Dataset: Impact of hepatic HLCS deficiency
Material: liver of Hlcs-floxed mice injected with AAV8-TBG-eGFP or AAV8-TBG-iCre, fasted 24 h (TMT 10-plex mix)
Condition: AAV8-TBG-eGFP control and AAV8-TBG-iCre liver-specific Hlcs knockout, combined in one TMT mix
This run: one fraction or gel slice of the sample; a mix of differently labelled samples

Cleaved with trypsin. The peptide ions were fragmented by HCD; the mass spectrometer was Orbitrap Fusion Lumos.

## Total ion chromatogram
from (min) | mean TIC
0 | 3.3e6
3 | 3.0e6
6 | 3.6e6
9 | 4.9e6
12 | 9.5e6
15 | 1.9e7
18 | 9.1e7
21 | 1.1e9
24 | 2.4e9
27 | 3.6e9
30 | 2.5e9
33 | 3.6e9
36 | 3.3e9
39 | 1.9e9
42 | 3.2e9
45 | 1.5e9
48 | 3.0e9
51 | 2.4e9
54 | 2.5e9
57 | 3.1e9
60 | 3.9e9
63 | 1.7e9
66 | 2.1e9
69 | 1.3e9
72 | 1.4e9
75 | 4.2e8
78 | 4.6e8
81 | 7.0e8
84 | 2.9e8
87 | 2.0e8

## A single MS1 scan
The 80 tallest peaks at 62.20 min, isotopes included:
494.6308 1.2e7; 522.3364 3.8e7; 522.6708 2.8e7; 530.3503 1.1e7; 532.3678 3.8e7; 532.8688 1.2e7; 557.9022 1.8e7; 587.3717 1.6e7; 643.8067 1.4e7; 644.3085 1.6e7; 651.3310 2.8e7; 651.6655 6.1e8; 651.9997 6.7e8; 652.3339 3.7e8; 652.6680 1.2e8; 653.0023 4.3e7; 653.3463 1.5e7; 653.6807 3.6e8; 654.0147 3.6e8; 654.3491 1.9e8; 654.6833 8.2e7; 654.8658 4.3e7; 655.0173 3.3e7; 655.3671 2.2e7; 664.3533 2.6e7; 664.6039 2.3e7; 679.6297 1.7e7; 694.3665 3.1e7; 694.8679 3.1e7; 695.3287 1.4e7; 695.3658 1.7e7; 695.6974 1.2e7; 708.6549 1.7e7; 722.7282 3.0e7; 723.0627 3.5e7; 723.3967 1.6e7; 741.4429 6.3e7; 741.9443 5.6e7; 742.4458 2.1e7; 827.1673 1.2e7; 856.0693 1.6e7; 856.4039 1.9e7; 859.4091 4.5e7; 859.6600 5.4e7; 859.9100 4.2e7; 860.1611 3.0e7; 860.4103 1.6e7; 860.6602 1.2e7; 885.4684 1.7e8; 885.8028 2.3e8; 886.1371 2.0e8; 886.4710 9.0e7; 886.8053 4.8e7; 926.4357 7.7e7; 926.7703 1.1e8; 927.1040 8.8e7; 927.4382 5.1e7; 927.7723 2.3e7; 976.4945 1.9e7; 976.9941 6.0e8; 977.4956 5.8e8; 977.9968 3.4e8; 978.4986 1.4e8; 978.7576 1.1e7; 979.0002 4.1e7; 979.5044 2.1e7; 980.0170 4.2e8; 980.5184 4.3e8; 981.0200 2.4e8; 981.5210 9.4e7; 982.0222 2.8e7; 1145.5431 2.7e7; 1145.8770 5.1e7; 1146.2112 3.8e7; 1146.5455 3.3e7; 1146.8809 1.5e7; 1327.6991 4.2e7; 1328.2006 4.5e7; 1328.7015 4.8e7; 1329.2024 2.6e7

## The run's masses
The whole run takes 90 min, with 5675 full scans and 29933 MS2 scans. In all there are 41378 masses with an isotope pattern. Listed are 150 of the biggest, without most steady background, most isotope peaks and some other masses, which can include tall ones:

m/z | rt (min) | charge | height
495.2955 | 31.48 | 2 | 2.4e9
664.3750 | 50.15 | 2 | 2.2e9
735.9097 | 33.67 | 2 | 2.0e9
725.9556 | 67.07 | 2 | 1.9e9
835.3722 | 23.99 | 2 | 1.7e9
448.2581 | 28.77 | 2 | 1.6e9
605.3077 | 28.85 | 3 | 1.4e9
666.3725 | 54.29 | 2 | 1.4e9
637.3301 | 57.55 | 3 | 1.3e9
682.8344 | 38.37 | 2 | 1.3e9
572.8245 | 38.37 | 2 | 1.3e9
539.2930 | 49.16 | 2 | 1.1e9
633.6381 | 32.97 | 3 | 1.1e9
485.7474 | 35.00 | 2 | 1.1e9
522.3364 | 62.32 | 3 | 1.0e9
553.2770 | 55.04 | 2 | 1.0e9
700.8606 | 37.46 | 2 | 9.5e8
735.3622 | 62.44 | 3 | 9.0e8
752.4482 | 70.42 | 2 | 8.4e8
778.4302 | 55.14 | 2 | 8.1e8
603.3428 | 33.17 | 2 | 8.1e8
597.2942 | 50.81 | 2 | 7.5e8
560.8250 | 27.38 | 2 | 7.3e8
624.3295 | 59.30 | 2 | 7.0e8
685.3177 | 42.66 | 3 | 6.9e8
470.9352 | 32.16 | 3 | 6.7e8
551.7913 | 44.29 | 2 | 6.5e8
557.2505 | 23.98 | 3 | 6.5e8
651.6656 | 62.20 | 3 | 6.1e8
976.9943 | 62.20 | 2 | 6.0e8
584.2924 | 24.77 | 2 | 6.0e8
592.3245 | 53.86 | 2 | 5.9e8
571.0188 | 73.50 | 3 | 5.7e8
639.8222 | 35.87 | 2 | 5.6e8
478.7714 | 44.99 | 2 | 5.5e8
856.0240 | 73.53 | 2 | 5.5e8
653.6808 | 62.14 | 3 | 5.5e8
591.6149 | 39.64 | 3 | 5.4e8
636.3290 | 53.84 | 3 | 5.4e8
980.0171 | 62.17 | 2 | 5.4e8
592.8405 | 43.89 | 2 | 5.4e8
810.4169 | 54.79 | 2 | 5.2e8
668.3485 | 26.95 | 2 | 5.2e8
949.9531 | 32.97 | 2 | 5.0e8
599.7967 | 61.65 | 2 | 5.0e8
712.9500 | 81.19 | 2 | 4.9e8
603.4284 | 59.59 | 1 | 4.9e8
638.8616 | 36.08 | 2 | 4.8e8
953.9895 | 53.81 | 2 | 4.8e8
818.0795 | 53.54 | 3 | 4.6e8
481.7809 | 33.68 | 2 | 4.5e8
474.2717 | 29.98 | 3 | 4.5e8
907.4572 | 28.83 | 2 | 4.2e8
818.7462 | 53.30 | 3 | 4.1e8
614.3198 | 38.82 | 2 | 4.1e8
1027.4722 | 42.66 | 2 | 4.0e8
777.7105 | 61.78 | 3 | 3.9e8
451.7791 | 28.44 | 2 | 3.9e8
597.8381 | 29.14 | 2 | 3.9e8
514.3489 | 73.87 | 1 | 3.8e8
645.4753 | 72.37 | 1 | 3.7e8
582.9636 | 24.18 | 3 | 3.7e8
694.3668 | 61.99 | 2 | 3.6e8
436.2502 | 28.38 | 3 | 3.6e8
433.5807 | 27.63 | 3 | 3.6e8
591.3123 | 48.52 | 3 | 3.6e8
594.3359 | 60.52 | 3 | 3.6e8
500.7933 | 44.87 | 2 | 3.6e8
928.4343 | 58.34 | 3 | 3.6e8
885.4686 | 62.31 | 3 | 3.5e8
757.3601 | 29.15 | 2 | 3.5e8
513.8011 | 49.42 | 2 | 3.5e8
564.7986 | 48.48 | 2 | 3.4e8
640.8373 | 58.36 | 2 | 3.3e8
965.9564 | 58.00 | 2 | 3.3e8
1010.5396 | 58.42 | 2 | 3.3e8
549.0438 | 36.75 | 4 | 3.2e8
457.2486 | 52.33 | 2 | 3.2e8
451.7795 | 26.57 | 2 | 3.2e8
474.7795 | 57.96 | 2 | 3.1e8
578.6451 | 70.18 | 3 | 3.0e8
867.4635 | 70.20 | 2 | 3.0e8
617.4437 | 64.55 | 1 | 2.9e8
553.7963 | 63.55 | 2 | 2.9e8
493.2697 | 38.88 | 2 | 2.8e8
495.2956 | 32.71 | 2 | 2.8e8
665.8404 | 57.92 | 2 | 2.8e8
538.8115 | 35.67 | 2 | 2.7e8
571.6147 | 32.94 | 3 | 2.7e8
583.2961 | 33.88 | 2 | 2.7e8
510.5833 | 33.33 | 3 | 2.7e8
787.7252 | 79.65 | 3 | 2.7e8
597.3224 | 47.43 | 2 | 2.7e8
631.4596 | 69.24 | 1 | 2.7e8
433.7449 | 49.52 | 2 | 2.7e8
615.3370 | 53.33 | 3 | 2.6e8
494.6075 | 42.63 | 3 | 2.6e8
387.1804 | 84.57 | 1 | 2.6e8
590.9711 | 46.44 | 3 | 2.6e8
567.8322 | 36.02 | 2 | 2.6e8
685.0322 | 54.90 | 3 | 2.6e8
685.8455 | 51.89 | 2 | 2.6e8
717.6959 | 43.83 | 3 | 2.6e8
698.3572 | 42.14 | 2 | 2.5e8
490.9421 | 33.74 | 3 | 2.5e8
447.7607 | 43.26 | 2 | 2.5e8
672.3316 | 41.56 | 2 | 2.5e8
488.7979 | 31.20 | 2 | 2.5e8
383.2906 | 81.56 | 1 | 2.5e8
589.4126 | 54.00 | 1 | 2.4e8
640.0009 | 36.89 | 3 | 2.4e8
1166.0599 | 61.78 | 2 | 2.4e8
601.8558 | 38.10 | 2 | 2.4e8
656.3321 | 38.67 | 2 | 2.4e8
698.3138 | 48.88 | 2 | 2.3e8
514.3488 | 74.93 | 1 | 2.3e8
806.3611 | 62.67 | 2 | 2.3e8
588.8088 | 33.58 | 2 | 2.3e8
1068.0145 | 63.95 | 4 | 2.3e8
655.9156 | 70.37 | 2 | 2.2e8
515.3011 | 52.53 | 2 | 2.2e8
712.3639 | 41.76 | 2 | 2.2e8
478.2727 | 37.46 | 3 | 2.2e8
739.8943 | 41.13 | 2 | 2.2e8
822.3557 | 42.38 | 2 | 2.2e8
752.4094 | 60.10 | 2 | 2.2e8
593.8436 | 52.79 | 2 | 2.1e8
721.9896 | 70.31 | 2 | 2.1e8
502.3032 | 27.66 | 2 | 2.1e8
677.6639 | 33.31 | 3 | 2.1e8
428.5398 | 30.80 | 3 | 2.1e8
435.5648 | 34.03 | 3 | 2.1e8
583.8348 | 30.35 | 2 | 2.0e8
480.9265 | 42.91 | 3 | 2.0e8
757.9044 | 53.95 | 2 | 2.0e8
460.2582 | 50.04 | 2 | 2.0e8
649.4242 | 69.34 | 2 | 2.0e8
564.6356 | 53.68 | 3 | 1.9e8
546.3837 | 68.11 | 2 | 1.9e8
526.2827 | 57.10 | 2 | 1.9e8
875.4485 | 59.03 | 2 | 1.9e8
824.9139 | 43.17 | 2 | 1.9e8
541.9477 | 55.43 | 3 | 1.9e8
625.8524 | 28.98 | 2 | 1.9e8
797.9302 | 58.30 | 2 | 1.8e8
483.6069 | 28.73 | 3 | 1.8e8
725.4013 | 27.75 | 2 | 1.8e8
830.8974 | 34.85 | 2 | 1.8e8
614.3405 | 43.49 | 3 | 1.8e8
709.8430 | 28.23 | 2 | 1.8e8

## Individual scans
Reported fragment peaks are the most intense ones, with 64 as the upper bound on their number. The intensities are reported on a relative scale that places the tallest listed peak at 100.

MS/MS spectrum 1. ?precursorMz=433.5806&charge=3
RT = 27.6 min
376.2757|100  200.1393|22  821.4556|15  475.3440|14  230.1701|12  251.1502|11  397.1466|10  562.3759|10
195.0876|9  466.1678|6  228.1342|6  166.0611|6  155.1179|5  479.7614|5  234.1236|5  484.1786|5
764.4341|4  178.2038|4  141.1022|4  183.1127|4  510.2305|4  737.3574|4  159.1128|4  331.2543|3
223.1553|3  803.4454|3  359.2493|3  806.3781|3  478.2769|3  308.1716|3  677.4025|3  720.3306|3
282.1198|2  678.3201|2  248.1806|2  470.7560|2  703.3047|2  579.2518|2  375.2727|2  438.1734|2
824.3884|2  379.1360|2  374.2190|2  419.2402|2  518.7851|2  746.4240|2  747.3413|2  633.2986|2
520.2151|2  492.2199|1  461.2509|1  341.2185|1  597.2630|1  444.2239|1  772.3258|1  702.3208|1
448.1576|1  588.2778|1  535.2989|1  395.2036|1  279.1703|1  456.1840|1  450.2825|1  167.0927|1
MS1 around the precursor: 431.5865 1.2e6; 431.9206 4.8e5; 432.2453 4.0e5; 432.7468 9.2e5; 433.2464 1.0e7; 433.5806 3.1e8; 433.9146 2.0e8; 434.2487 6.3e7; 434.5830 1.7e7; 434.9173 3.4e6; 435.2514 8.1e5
Rank 1: NIIHGSDSVK(tmt) (prob. 0.99)
Labelled peaks:
376.28	y1
200.14	a2
821.46	y6
475.34	y2
230.17	intact tag
251.15	IH internal
397.15	HGSD internal
562.38	y3
195.09	HG internal
228.13	b2
479.76	y7^2
764.43	y5
737.36	b7
223.16	IH-CO internal
803.45	y6-H2O
359.25	y1-NH3
806.38	b8-H2O
478.28	b4
308.17	IHG internal
677.40	y4
720.33	b7-NH3
282.12	HGS internal
470.76	y7-H2O^2
824.39	b8
746.42	y5-H2O
461.25	b4-NH3
341.22	b3
535.30	b5
395.20	IHGS internal
450.28	a4
167.09	HG-CO internal

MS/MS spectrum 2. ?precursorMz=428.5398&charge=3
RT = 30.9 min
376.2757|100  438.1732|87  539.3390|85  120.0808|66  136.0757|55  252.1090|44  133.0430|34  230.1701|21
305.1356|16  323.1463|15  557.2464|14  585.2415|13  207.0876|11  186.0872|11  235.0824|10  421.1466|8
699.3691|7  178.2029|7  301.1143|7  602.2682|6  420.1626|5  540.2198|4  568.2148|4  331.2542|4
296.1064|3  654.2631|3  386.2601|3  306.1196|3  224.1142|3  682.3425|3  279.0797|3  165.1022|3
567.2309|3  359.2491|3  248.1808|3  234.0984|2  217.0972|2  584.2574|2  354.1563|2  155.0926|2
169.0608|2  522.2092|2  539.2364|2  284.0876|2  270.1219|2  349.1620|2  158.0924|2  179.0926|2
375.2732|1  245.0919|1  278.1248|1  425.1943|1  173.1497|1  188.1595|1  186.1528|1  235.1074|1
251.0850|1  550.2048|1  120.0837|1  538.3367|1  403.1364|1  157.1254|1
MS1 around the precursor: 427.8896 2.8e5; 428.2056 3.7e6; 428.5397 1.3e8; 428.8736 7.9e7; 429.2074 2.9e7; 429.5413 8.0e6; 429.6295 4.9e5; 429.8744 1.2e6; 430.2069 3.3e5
Rank 1: HNADFC(cam)YK(tmt) (prob. 0.99)
Labelled peaks:
376.28	y1
438.17	b4
539.34	y2
120.08	imm. F
136.08	imm. Y
252.11	b2
133.04	imm. C(cam)
230.17	intact tag
305.14	b3-H2O
323.15	b3
557.25	a5
585.24	b5
186.09	NA internal
235.08	b2-NH3
421.15	b4-NH3
699.37	y3
301.11	NAD internal
420.16	b4-H2O
568.21	b5-NH3
306.12	b3-NH3
224.11	a2
682.34	y3-NH3
567.23	b5-H2O
359.25	y1-NH3
234.10	b2-H2O
158.09	NA-CO internal

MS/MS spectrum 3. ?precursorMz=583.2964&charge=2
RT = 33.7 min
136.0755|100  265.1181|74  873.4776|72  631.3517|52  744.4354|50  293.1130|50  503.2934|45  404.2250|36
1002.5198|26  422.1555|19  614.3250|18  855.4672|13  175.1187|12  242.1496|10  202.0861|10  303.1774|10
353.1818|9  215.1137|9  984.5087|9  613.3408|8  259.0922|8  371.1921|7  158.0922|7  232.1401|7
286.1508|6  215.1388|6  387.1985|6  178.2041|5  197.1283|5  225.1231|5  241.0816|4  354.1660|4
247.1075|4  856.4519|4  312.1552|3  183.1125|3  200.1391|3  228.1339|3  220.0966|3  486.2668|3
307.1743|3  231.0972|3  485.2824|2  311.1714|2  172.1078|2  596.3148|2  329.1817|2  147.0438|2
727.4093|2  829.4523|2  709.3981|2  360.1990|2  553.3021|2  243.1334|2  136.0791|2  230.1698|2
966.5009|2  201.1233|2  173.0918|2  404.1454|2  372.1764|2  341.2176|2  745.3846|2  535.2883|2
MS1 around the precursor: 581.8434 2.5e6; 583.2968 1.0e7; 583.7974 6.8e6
Rank 1: YEELQVTAGR (prob. 0.99)
Labelled peaks:
136.08	imm. Y
265.12	a2
873.48	y8
631.35	y6
744.44	y7
293.11	b2
503.29	y5
404.23	y4
1002.52	y9
422.16	b3
614.33	y6-NH3
855.47	y8-H2O
175.12	y1
242.15	LQ internal
303.18	y3
353.18	ELQ-H2O internal
215.11	y2-NH3
984.51	y9-H2O
613.34	y6-H2O
259.09	EE internal
371.19	ELQ internal
158.09	y1-NH3
232.14	y2
286.15	y3-NH3
215.14	EL-CO internal
387.20	y4-NH3
225.12	EL-H2O internal
241.08	EE-H2O internal
354.17	EEL-H2O internal
856.45	y8-NH3
183.11	VT-H2O internal
200.14	QV-CO internal
228.13	QV internal
486.27	y5-NH3
307.17	y6-H2O^2
231.10	EE-CO internal
485.28	y5-H2O
311.17	QVT-H2O internal
329.18	QVT internal
727.41	y7-NH3
243.13	EL internal
201.12	VT internal
173.09	TA internal
404.15	b3-H2O
372.18	EEL internal
341.22	LQV internal

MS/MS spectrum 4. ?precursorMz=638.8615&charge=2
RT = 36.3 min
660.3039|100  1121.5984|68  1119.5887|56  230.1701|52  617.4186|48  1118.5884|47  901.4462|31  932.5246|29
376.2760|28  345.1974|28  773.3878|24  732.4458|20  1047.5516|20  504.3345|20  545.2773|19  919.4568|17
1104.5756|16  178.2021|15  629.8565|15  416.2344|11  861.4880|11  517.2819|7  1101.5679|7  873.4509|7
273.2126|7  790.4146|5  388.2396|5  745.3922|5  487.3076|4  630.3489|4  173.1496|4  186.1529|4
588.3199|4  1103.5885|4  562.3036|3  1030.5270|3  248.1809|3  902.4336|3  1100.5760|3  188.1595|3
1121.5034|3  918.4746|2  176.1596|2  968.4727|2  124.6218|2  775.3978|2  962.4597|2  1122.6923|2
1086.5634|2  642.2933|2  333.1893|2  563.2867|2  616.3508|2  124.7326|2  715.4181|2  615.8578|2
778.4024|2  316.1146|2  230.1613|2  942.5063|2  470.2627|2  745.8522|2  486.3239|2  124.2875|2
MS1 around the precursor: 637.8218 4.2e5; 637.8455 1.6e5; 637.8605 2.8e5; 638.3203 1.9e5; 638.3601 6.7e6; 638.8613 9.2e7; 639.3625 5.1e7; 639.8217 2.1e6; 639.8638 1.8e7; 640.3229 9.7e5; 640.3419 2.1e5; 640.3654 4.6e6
Rank 1: (tmt)-DAEDLQK(tmt) (prob. 0.99)
Labelled peaks:
660.30	b4
230.17	intact tag
617.42	y3
901.45	b6
932.52	y6
376.28	y1
345.20	b1
773.39	b5
732.45	y4
504.33	y2
545.28	b3
629.86	prec-H2O^2
416.23	b2
861.49	y5
517.28	a3
873.45	a6
388.24	a2
745.39	a5
487.31	y2-NH3
630.35	prec-NH3^2
642.29	b4-H2O
715.42	y4-NH3
316.11	AED internal
486.32	y2-H2O

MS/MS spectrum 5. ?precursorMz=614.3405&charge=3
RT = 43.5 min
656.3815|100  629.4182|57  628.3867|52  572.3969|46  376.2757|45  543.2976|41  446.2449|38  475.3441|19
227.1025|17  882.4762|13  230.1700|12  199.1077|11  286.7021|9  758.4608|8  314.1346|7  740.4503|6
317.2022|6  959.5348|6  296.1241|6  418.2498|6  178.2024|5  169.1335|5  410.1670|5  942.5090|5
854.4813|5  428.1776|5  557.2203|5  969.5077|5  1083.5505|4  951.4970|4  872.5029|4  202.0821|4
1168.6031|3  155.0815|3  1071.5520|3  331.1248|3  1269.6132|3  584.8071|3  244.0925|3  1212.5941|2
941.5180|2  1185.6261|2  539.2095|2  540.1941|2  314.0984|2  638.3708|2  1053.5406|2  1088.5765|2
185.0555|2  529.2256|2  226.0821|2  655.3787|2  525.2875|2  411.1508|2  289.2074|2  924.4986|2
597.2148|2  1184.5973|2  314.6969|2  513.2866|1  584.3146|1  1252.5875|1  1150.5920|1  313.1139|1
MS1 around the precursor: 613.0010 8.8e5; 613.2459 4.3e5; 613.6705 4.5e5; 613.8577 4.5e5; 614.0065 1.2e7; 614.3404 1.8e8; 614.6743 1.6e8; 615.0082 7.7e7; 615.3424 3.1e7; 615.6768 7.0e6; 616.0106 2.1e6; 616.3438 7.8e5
Rank 1: (tmt)-SEPIPESNEGPVK(tmt) (prob. 0.99)
Labelled peaks:
656.38	b4
629.42	y4
628.39	a4
572.40	y3
376.28	y1
543.30	b3
446.24	b2
475.34	y2
227.10	EP internal
882.48	b6
230.17	intact tag
199.11	EP-CO internal
286.70	y3^2
758.46	y5
314.13	PES internal
740.45	y5-H2O
317.20	b1
959.53	y7
296.12	PES-H2O internal
418.25	a2
942.51	y7-NH3
854.48	a6
428.18	PESN internal
557.22	PESNE internal
969.51	b7
1083.55	b8
951.50	b7-H2O
872.50	y6
202.08	SN internal
1168.60	y9-NH3
155.08	GP internal
1071.55	y8-NH3
331.12	ESN internal
1269.61	b10
584.81	y9-NH3^2
244.09	NE internal
1212.59	b9
941.52	y7-H2O
1185.63	y9
638.37	b4-H2O
1088.58	y8
226.08	NE-H2O internal
525.29	b3-H2O
289.21	a1
1184.60	a9
584.31	y9-H2O^2
1252.59	b10-NH3
313.11	ESN-H2O internal

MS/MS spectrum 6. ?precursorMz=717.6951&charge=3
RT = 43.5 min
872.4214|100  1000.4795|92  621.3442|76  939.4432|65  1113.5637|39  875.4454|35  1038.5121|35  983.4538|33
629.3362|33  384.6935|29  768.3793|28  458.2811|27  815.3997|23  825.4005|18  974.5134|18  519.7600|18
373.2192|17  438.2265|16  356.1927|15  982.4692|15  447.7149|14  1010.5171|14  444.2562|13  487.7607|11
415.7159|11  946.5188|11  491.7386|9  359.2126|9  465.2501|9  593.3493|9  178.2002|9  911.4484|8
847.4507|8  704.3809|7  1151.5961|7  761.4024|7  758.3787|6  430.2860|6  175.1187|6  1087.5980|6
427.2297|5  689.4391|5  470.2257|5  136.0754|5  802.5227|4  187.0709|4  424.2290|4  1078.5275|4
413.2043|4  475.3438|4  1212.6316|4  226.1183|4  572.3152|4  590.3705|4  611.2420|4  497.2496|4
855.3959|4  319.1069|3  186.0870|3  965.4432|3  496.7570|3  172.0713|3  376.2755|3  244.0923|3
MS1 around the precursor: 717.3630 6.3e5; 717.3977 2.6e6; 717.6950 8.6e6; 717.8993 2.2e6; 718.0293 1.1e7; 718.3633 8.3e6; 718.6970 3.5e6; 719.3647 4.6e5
Rank 1: (tmt)-EVYM(ox)GNVIQGGEGQAPTR (prob. 0.99)
Labelled peaks:
872.42	y9
1000.48	y10
621.34	b3
939.44	b6
1113.56	y11
875.45	b6-CH4SO
1038.51	b7
983.45	y10-NH3
629.34	y6
768.38	b4
458.28	b2
815.40	y8
825.40	b5
974.51	b7-CH4SO
373.22	y3
356.19	y3-NH3
982.47	y10-H2O
1010.52	a7
444.26	y4
491.74	y10-H2O^2
359.21	b1
593.35	a3
911.45	a6
704.38	b4-CH4SO
1151.60	b8
761.40	b5-CH4SO
758.38	y7
430.29	a2
175.12	y1
1087.60	b8-CH4SO
427.23	y4-NH3
136.08	imm. Y
187.07	GE internal
1212.63	y12
572.32	y5
855.40	y9-NH3
319.11	M(ox)GN internal
186.09	QG internal
172.07	GN internal
244.09	GGE internal

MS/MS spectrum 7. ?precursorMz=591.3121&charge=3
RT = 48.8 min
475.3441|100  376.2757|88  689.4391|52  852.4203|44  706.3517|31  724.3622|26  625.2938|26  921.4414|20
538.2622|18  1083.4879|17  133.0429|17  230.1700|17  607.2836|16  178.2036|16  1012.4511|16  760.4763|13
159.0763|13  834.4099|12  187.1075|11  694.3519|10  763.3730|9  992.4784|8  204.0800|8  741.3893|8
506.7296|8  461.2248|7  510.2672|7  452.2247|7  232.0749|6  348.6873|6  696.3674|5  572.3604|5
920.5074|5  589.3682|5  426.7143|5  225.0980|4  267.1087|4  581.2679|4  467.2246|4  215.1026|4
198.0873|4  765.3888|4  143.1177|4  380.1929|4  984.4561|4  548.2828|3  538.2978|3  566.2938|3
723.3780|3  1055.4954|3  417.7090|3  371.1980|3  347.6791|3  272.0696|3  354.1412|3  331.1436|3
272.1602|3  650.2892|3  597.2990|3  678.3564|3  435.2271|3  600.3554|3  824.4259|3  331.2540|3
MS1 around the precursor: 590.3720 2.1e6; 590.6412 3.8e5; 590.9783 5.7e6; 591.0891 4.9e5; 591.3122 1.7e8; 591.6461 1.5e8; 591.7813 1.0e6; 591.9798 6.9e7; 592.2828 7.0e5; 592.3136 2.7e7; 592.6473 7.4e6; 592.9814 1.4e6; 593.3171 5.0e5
Rank 1: SALEHSVQC(cam)AVDVK(tmt) (prob. 0.99)
Labelled peaks:
475.34	y2
376.28	y1
689.44	y4
852.42	b8
706.35	b7-H2O
724.36	b7
625.29	b6
538.26	b5
1083.49	b10
133.04	imm. C(cam)
230.17	intact tag
607.28	b6-H2O
1012.45	b9
760.48	y5
159.08	b2
834.41	b8-H2O
187.11	SV internal
204.08	C(cam)A-CO internal
506.73	b9^2
510.27	a5
452.22	HSVQ internal
232.07	C(cam)A internal
696.37	a7
572.36	y3-H2O
920.51	y6
426.71	b8^2
225.10	HS internal
267.11	EH internal
467.22	LEHS internal
215.10	VD internal
380.19	LEH internal
984.46	a9
1055.50	a10
417.71	b8-H2O^2
354.14	EHS internal
331.14	C(cam)AV internal
272.16	b3
597.30	a6
824.43	a8

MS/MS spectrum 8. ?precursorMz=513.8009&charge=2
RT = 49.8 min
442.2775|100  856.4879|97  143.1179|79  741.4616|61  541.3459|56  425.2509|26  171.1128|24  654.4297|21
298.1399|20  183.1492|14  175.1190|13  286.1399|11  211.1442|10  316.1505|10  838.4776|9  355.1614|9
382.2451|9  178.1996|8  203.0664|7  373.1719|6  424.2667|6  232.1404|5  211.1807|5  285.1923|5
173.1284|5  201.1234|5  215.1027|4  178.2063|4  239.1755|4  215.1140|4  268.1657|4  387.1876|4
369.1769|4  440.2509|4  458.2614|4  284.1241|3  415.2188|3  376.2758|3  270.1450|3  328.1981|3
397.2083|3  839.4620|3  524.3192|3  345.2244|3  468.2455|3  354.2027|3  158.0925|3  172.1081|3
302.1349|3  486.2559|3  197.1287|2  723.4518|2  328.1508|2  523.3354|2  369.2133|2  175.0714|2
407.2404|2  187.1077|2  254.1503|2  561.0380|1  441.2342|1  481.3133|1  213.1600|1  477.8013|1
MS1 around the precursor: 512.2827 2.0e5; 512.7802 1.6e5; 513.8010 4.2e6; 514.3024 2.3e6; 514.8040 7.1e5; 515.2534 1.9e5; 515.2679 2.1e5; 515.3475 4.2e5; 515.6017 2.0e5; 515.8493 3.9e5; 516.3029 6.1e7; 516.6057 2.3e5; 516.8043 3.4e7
Rank 1: AVDSLVPIGR (prob. 0.99)
Labelled peaks:
442.28	y4
856.49	y8
143.12	a2
741.46	y7
541.35	y5
425.25	y4-NH3
171.11	b2
654.43	y6
298.14	DSL-H2O internal
183.15	PI-CO internal
175.12	y1
286.14	b3
211.14	PI internal
316.15	DSL internal
838.48	y8-H2O
355.16	b4-H2O
203.07	DS internal
373.17	b4
424.27	y4-H2O
232.14	y2
173.13	SL-CO internal
201.12	SL internal
215.10	VD internal
215.11	y2-NH3
268.17	PIG internal
458.26	a5
284.12	VDS-H2O internal
415.22	VDSL internal
328.20	y3-NH3
839.46	y8-NH3
524.32	y5-NH3
345.22	y3
468.25	b5-H2O
158.09	y1-NH3
302.13	VDS internal
486.26	b5
197.13	VP internal
723.45	y7-H2O
175.07	DS-CO internal
187.11	VD-CO internal
213.16	LV internal

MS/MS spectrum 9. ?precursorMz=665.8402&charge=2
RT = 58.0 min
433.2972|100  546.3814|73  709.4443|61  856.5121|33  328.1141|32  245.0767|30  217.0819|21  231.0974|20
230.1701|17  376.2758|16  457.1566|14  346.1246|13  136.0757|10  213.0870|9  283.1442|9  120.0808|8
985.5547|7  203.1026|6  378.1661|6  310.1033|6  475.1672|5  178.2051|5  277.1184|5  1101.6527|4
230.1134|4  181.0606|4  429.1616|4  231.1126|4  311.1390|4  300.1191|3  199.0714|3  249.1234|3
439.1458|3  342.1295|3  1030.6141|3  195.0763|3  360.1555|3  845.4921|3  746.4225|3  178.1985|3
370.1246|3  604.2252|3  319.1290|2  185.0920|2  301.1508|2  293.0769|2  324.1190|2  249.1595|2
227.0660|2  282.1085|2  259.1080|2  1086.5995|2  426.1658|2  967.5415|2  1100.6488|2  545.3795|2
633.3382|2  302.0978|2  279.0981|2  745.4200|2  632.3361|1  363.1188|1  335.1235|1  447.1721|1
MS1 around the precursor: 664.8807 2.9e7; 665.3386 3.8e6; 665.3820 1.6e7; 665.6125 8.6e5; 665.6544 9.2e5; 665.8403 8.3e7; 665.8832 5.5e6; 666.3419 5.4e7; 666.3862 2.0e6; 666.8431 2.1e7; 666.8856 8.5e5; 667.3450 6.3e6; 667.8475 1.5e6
Rank 1: DETEFYLGK(tmt) (prob. 0.99)
Labelled peaks:
433.30	y2
546.38	y3
709.44	y4
856.51	y5
328.11	b3-H2O
245.08	b2
217.08	a2
231.10	ET internal
230.17	intact tag
376.28	y1
457.16	b4-H2O
346.12	b3
136.08	imm. Y
213.09	ET-H2O internal
283.14	FY-CO internal
120.08	imm. F
985.55	y6
203.10	ET-CO internal
378.17	TEF internal
475.17	b4
277.12	EF internal
311.14	FY internal
249.12	EF-CO internal
360.16	TEF-H2O internal
604.23	b5-H2O
227.07	b2-H2O
259.11	EF-H2O internal
1086.60	y7
967.54	y6-H2O
447.17	a4

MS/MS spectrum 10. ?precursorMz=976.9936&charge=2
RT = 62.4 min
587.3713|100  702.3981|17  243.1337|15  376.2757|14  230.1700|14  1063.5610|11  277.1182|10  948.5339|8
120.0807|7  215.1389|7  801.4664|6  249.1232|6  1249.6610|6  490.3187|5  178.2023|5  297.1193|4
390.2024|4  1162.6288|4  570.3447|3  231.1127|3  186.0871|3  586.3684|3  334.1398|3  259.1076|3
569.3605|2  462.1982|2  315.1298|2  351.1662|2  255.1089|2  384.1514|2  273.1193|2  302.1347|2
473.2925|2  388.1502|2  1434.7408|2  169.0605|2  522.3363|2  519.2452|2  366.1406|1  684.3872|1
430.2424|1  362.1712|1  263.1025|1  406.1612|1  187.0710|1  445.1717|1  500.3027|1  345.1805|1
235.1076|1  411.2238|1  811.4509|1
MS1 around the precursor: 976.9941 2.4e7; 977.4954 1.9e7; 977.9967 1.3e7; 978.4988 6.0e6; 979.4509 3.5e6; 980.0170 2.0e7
Rank 1: IEFEGQSVDFVDPNK(tmt) (prob. 0.99)
Labelled peaks:
587.37	y3
702.40	y4
243.13	b2
376.28	y1
230.17	intact tag
1063.56	y7
277.12	EF internal
948.53	y6
120.08	imm. F
215.14	a2
801.47	y5
249.12	EF-CO internal
1249.66	y9
490.32	y2
297.12	EGQ-H2O internal
390.20	b3
1162.63	y8
570.34	y3-NH3
186.09	GQ internal
334.14	FEG internal
259.11	EF-H2O internal
569.36	y3-H2O
462.20	FEGQ internal
315.13	EGQ internal
255.11	GQS-H2O internal
273.12	GQS internal
302.13	SVD internal
473.29	y2-NH3
388.15	EFE-H2O internal
1434.74	y11
169.06	EG-H2O internal
519.25	b4
684.39	y4-H2O
362.17	VDF internal
263.10	DF internal
406.16	EFE internal
187.07	EG internal
235.11	DF-CO internal

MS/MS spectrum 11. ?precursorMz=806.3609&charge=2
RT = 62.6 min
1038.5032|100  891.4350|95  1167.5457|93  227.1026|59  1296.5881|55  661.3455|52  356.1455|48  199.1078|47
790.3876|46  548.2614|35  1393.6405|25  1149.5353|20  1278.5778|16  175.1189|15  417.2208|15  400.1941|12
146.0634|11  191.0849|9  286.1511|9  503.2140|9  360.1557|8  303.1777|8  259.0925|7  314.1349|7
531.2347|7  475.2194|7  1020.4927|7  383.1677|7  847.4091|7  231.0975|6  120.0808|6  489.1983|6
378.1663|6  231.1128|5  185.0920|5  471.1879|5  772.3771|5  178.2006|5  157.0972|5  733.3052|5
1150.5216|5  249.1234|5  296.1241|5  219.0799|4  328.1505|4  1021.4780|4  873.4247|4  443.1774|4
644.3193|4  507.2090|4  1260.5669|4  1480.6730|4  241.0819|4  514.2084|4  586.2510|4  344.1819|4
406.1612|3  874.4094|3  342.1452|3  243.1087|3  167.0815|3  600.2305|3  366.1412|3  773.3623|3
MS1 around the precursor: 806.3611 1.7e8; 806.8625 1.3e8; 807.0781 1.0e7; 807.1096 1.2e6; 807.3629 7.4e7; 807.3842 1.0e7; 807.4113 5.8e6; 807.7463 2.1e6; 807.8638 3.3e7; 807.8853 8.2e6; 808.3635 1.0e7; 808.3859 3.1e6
Rank 1: MSPEEFTEIMNQR (prob. 0.99)
Labelled peaks:
1038.50	y8
891.44	y7
1167.55	y9
227.10	PE internal
1296.59	y10
661.35	y5
356.15	PEE internal
199.11	PE-CO internal
790.39	y6
548.26	y4
1393.64	y11
1149.54	y9-H2O
1278.58	y10-H2O
175.12	y1
417.22	y3
400.19	y3-NH3
191.08	a2
286.15	y2-NH3
503.21	PEEF internal
360.16	EFT-H2O internal
303.18	y2
259.09	EE internal
314.13	SPE internal
531.23	y4-NH3
475.22	TEIM internal
1020.49	y8-H2O
231.10	TE internal
120.08	imm. F
378.17	EFT internal
231.11	FT-H2O internal
185.09	SP internal
772.38	y6-H2O
157.10	SP-CO internal
733.31	PEEFTE internal
1150.52	y9-NH3
249.12	FT internal
296.12	SPE-H2O internal
219.08	b2
1021.48	y8-NH3
873.42	y7-H2O
443.18	SPEE internal
644.32	y5-NH3
507.21	EEFT internal
1480.67	y12
241.08	EE-H2O internal
344.18	TEI internal
406.16	EEF internal
874.41	y7-NH3
243.11	NQ internal
167.08	SP-H2O internal
773.36	y6-NH3

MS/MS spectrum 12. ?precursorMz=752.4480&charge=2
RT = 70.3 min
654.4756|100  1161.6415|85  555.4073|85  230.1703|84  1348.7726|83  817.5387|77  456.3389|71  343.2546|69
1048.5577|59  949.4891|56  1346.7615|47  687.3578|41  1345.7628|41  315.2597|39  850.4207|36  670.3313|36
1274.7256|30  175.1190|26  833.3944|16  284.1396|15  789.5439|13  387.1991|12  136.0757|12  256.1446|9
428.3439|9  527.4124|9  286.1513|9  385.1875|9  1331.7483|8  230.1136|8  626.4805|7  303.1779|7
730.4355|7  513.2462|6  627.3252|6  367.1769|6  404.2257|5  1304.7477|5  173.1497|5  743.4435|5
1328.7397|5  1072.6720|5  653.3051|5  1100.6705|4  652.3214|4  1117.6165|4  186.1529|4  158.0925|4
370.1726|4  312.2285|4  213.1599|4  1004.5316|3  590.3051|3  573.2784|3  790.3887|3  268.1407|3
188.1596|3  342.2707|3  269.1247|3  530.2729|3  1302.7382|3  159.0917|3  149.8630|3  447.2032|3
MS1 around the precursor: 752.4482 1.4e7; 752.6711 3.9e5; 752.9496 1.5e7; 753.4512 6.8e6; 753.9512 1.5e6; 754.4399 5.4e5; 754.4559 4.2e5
Rank 1: (tmt)-LLVVYPWTQR (prob. 0.99)
Labelled peaks:
654.48	b4
1161.64	y9
555.41	b3
230.17	intact tag
817.54	b5
456.34	b2
343.25	b1
1048.56	y8
949.49	y7
687.36	y5
315.26	a1
850.42	y6
670.33	y5-NH3
175.12	y1
833.39	y6-NH3
284.14	PW internal
789.54	a5
387.20	y3-NH3
136.08	imm. Y
256.14	PW-CO internal
428.34	a2
527.41	a3
286.15	y2-NH3
385.19	PWT internal
230.11	TQ internal
626.48	a4
303.18	y2
513.25	PWTQ internal
367.18	PWT-H2O internal
404.23	y3
743.44	prec-H2O^2
1072.67	a7
1100.67	b7
158.09	y1-NH3
312.23	LVV internal
213.16	LV internal
590.31	y4
573.28	y4-NH3
159.09	imm. W
447.20	YPW internal

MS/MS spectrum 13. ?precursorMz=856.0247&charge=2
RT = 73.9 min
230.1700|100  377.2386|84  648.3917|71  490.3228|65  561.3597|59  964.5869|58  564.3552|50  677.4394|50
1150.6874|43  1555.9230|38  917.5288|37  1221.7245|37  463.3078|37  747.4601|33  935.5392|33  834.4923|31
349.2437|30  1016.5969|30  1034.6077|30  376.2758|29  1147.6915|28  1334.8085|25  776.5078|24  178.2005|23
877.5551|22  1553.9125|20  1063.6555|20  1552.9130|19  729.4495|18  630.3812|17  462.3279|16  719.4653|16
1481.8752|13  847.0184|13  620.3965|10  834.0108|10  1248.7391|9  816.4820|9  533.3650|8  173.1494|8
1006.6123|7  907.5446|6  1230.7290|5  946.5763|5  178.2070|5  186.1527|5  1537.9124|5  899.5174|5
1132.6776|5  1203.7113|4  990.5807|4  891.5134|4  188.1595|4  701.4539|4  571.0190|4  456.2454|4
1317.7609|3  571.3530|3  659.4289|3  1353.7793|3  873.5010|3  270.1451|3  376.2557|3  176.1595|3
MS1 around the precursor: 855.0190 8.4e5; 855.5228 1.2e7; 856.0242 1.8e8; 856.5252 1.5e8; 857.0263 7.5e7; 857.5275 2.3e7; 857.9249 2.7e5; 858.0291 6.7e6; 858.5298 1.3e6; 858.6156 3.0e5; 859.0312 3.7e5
Rank 1: (tmt)-FLASVSTVLTSK(tmt) (prob. 0.50); alternatively (tmt)-FIASVSTVLTSK(tmt) (prob. 0.50)
Mass alone cannot separate the I and L versions.
Labelled peaks for the first candidate:
230.17	intact tag
377.24	b1
648.39	b4
490.32	b2
561.36	b3
964.59	y7
564.36	y3
677.44	y4
1150.69	y9
917.53	b7-H2O
1221.72	y10
463.31	y2
747.46	b5
935.54	b7
834.49	b6
349.24	a1
1016.60	b8-H2O
1034.61	b8
376.28	y1
1147.69	b9
1334.81	y11
776.51	y5
877.56	y6
1063.66	y8
729.45	b5-H2O
630.38	b4-H2O
462.33	a2
719.47	a5
847.02	prec-H2O^2
620.40	a4
1248.74	b10
816.48	b6-H2O
533.37	a3
1006.61	a8
907.54	a7
1230.73	b10-H2O
946.58	y7-H2O
1132.68	y9-H2O
1203.71	y10-H2O
1317.76	b11-H2O
659.43	y4-H2O

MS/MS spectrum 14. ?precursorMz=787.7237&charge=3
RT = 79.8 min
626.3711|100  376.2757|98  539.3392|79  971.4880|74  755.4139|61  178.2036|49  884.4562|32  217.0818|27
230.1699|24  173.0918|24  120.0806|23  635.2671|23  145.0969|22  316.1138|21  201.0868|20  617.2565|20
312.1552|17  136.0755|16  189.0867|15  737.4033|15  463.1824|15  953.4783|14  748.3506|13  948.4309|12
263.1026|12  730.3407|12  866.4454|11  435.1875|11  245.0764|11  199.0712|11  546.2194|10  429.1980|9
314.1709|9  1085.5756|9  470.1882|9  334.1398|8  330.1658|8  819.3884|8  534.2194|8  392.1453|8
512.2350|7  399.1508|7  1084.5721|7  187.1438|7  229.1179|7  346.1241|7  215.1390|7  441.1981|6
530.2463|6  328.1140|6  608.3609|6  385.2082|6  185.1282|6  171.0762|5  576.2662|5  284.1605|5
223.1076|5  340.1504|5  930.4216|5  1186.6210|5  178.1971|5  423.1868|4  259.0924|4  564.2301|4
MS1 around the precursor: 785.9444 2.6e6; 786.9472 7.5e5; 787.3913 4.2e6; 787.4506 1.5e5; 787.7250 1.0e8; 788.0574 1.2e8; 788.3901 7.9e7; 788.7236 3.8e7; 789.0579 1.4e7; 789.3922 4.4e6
Rank 1: TAFDEAIAELDTLSEESYK(tmt) (prob. 0.99)
Labelled peaks:
626.37	y3
376.28	y1
539.34	y2
971.49	y6
755.41	y4
884.46	y5
217.08	DT internal
230.17	intact tag
173.09	b2
120.08	imm. F
635.27	b6
145.10	a2
316.11	DEA internal
201.09	EA internal
617.26	b6-H2O
312.16	LDT-H2O internal
136.08	imm. Y
189.09	DT-CO internal
737.40	y4-H2O
463.18	AFDE internal
953.48	y6-H2O
748.35	b7
948.43	b9
263.10	FD internal
730.34	b7-H2O
866.45	y5-H2O
435.19	b4
245.08	DE internal
199.07	DT-H2O internal
546.22	b5-H2O
429.20	DEAI internal
314.17	EAI internal
1085.58	y7 iso1
334.14	AFD internal
330.17	LDT internal
819.39	b8
392.15	FDE internal
1084.57	y7
187.14	TL-CO internal
229.12	LD internal
346.12	SEE internal
215.14	TL internal
328.11	SEE-H2O internal
608.36	y3-H2O
385.21	EAIA internal
185.13	AI internal
930.42	b9-H2O
259.09	EE internal
564.23	b5

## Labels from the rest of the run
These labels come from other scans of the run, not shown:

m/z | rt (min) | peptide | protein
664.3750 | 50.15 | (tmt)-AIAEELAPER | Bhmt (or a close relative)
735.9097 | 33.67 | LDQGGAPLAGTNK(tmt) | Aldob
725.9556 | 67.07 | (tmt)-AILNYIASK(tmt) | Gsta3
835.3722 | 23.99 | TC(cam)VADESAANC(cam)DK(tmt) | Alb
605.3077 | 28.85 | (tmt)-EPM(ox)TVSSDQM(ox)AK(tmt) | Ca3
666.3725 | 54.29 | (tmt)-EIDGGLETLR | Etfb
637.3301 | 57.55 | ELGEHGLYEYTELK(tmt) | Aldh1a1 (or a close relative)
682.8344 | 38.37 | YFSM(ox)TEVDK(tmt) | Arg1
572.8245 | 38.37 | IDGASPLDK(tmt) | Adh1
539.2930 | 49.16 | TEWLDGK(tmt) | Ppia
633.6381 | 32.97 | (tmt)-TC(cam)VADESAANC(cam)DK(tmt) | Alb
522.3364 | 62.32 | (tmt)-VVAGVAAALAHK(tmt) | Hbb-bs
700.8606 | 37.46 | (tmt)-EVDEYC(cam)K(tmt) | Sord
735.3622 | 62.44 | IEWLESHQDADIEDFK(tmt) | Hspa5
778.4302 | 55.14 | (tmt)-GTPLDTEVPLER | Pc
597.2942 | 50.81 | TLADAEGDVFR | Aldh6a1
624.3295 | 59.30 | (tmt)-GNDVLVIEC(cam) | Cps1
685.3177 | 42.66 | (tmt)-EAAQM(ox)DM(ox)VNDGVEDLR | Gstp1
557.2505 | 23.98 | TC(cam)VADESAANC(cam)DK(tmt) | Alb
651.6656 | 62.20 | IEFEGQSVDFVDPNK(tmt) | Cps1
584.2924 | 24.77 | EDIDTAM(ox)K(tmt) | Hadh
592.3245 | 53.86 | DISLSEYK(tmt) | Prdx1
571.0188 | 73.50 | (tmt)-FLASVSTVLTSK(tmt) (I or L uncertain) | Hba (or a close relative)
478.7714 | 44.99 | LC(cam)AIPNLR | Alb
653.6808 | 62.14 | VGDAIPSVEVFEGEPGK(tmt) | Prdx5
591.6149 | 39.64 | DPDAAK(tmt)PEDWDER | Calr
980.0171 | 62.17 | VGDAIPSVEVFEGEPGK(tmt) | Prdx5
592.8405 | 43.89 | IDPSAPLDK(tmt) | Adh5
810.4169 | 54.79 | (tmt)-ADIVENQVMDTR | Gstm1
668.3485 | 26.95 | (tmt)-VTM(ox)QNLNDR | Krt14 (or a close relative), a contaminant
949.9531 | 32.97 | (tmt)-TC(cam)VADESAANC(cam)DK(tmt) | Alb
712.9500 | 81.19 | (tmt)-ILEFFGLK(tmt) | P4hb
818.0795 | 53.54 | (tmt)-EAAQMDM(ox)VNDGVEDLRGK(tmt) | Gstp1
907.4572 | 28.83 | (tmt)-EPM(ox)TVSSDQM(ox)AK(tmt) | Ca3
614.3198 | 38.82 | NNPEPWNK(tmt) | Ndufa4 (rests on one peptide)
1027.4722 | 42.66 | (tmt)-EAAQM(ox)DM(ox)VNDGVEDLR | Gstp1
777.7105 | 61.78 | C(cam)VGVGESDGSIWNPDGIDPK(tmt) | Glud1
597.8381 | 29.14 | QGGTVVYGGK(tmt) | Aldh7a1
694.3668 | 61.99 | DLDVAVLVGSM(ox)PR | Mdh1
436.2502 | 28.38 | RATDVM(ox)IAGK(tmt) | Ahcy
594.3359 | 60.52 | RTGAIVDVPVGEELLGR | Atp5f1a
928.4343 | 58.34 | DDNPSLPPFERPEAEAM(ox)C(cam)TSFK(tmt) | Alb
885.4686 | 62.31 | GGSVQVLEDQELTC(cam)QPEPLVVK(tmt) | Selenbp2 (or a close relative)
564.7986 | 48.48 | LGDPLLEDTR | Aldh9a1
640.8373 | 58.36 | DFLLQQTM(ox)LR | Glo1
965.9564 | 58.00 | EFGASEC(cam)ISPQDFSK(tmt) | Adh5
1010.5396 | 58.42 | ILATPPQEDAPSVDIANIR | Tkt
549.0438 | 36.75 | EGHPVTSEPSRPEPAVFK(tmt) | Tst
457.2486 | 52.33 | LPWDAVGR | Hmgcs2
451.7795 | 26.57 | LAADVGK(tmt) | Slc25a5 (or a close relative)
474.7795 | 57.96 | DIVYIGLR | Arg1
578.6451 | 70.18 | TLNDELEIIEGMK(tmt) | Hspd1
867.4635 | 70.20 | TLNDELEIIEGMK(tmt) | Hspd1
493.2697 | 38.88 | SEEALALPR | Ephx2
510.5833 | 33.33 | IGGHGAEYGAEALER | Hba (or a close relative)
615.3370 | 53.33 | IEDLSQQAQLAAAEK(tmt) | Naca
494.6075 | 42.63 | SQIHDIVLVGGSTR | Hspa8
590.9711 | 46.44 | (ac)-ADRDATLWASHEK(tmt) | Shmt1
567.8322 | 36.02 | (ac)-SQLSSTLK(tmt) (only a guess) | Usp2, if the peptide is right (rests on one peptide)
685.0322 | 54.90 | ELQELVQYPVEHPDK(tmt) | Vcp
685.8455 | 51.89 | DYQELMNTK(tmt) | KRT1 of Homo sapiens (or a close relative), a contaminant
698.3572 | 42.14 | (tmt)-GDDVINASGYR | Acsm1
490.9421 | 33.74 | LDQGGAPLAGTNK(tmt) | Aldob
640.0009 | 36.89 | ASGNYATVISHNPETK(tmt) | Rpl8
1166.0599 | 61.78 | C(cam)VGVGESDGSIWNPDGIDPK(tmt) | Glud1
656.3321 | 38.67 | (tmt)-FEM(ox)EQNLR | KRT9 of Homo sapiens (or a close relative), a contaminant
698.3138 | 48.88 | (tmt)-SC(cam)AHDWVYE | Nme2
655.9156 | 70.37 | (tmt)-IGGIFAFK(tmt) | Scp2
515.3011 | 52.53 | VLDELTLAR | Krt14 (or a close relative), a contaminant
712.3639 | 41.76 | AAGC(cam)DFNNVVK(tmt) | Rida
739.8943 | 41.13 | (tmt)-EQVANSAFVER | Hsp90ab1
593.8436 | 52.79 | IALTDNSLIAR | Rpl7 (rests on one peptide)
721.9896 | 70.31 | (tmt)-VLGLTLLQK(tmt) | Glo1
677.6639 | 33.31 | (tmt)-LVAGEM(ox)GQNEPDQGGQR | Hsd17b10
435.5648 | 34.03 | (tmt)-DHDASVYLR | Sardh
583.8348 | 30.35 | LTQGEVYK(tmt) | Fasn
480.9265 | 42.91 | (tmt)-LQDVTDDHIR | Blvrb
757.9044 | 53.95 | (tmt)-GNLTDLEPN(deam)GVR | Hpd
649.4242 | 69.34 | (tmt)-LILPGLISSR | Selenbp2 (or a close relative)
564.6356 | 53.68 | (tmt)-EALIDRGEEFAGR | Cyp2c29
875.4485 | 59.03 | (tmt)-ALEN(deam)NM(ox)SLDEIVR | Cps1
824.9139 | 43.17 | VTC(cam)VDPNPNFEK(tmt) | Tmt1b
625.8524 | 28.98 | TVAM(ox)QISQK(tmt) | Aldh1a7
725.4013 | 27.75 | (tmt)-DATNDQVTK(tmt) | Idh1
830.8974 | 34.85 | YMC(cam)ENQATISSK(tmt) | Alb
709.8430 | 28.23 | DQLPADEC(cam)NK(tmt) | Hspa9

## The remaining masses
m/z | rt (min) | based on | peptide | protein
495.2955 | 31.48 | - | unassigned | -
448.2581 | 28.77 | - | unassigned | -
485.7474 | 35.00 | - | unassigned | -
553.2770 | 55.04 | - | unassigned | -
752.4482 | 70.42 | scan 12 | (tmt)-LLVVYPWTQR | Hbb-bs (or a close relative)
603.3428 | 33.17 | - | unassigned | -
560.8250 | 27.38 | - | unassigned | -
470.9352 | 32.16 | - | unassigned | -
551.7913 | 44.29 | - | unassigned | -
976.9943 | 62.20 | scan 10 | IEFEGQSVDFVDPNK(tmt) | Cps1
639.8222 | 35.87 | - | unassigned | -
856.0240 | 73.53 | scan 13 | (tmt)-FLASVSTVLTSK(tmt) (I or L uncertain) | Hba (or a close relative)
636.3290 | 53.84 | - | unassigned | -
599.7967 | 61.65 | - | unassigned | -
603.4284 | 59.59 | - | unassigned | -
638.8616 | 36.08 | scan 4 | (tmt)-DAEDLQK(tmt) | Apoe
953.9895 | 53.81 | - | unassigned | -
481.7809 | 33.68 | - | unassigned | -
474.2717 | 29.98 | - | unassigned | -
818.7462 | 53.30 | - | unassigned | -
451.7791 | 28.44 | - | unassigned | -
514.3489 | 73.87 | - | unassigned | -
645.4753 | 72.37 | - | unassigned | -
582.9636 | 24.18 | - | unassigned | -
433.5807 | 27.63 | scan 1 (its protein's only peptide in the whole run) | NIIHGSDSVK(tmt) | Nme1 (rests on one peptide)
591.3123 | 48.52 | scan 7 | SALEHSVQC(cam)AVDVK(tmt) | Cat
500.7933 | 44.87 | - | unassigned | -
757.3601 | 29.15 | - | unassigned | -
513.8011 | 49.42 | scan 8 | AVDSLVPIGR | Atp5f1a
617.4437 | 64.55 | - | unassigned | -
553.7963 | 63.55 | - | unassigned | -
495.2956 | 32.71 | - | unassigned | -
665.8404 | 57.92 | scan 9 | DETEFYLGK(tmt) | Rpl35a
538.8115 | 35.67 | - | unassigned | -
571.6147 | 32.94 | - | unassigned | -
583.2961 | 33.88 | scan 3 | YEELQVTAGR | Krt6a (or a close relative), a contaminant
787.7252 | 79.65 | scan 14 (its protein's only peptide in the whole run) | TAFDEAIAELDTLSEESYK(tmt) | Ywhaz (rests on one peptide)
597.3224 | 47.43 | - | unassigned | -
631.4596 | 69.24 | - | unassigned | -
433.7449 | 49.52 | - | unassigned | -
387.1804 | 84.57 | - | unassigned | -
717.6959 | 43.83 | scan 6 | (tmt)-EVYM(ox)GNVIQGGEGQAPTR | Acat1
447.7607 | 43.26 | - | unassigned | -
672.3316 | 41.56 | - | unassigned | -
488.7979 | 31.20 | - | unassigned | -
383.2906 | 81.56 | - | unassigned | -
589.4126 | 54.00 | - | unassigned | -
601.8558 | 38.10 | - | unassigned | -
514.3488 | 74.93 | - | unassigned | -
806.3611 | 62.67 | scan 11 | MSPEEFTEIMNQR | Hmgcs2
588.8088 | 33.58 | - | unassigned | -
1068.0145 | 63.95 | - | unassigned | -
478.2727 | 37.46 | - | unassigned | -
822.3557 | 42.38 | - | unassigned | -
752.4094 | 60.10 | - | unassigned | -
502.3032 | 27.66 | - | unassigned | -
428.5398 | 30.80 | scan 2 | HNADFC(cam)YK(tmt) | Sord
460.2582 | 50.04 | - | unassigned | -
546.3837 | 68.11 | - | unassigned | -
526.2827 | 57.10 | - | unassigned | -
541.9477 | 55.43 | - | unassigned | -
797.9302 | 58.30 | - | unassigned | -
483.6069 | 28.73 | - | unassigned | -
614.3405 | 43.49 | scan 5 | (tmt)-SEPIPESNEGPVK(tmt) | Pdia3

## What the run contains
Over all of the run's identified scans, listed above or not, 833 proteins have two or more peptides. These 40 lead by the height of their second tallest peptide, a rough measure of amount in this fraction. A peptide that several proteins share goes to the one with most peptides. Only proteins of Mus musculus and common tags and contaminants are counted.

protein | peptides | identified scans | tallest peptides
Beta-globin (Hbb-bs, A8DUK4) | 13 | 88 | 1.0e9 8.4e8 7.9e7
Carbamoyl-phosphate synthase [ammonia], mitochondrial (Cps1, Q8C196) | 37 | 120 | 7.0e8 6.1e8 1.9e8
Albumin (Alb, P07724) | 22 | 130 | 1.7e9 5.5e8 3.6e8
Glutathione S-transferase P 1 (Gstp1, P19157) | 8 | 62 | 6.9e8 4.6e8 7.3e7
ATP synthase F(1) complex subunit alpha, mitochondrial (Atp5f1a, Q03265) | 3 | 9 | 3.6e8 3.5e8 2.6e6
Alcohol dehydrogenase class-3 (Adh5, P28474) | 4 | 16 | 5.4e8 3.3e8 1.1e7
Arginase-1 (Arg1, Q61176) | 13 | 24 | 1.3e9 3.1e8 2.5e7
Hemoglobin subunit alpha (Hba, P01942) | 9 | 114 | 5.7e8 2.7e8 5.5e7
Hydroxymethylglutaryl-CoA synthase, mitochondrial (Hmgcs2, P54869) | 5 | 17 | 3.2e8 2.3e8 3.9e6
60 kDa heat shock protein, mitochondrial (Hspd1, P63038) | 13 | 38 | 3.0e8 2.2e8 2.1e7
Keratin, type I cytoskeletal 14 (Krt14, Q61781), a common contaminant | 10 | 19 | 5.2e8 2.2e8 4.4e7
Sorbitol dehydrogenase (Sord, Q64442) | 7 | 31 | 9.5e8 2.1e8 1.1e7
Lactoylglutathione lyase (Glo1, Q9CPU0) | 4 | 9 | 3.3e8 2.1e8 4.7e5
Selenium-binding protein 2 (Selenbp2, Q63836) | 13 | 41 | 3.5e8 2.0e8 1.7e8
Fructose-bisphosphate aldolase B (Aldob, Q91Y97) | 15 | 37 | 2.0e9 1.8e8 5.0e7
Acetyl-CoA acetyltransferase, mitochondrial (Acat1, Q8QZT1) | 6 | 21 | 2.6e8 1.8e8 7.1e6
Peroxiredoxin-1 (Prdx1, P35700) | 7 | 13 | 5.9e8 1.8e8 8.8e6
Aldehyde dehydrogenase 1A1 (Aldh1a1, P24549) | 9 | 59 | 1.3e9 1.7e8 1.0e8
3-ketoacyl-CoA thiolase, mitochondrial (Acaa2, Q8BWT1) | 9 | 19 | 1.7e8 1.7e8 1.3e8
Methylmalonate-semialdehyde/malonate-semialdehyde dehydrogenase [acylating], mitochondrial (Aldh6a1, Q9EQ20) | 4 | 18 | 7.5e8 1.4e8 1.1e8
Sarcosine dehydrogenase, mitochondrial (Sardh, Q99LB7) | 8 | 24 | 2.1e8 1.3e8 7.7e7
Trifunctional enzyme subunit beta, mitochondrial (Hadhb, Q99JY0) | 3 | 13 | 1.6e8 1.3e8 1.3e7
Large ribosomal subunit protein uL2 (Rpl8, P62918) | 2 | 9 | 2.4e8 1.3e8
Endoplasmin (Hsp90b1, P08113) | 6 | 18 | 1.6e8 1.2e8 3.1e7
Pyruvate carboxylase, mitochondrial (Pc, Q05920) | 8 | 14 | 8.1e8 1.1e8 1.5e7
L-lactate dehydrogenase A chain (Ldha, P06151) | 7 | 13 | 1.4e8 1.1e8 5.1e7
Apolipoprotein E (Apoe, P08226) | 5 | 12 | 4.8e8 1.1e8 3.7e7
Sterol carrier protein 2 (Scp2, P32020) | 10 | 49 | 2.2e8 1.0e8 4.6e7
Thioredoxin (Txn, P10639) | 2 | 8 | 1.6e8 9.7e7
Calreticulin (Calr, P14211) | 9 | 19 | 5.4e8 9.6e7 1.0e7
Betaine--homocysteine S-methyltransferase 1 (Bhmt, O35490) | 9 | 37 | 2.2e9 9.4e7 1.3e7
4-hydroxyphenylpyruvate dioxygenase (Hpd, P49429) | 6 | 18 | 2.0e8 9.4e7 4.1e7
Phytanoyl-CoA dioxygenase, peroxisomal (Phyh, O35386) | 4 | 16 | 1.1e8 8.8e7 8.4e7
Dimethylglycine dehydrogenase, mitochondrial (Dmgdh, Q9DBT9) | 6 | 15 | 1.2e8 8.5e7 6.2e6
Keratin, type I cytoskeletal 9 (KRT9, P35527, Homo sapiens), a common contaminant | 11 | 38 | 2.4e8 8.2e7 4.1e6
Actin, cytoplasmic 1 (Actb, P60710) | 2 | 10 | 1.8e8 8.0e7
Glycogen phosphorylase, liver form (Pygl, Q9ET01) | 5 | 15 | 1.1e8 7.6e7 1.2e7
Ester hydrolase C11orf54 homolog (Q91V76) | 6 | 18 | 9.3e7 7.4e7 2.4e7
Keratin, type II cytoskeletal 1 (KRT1, P04264, Homo sapiens), a common contaminant | 17 | 43 | 2.6e8 7.0e7 4.7e7
Parkinson disease protein 7 homolog (Park7, Q99LX0) | 5 | 13 | 9.4e7 7.0e7 5.4e6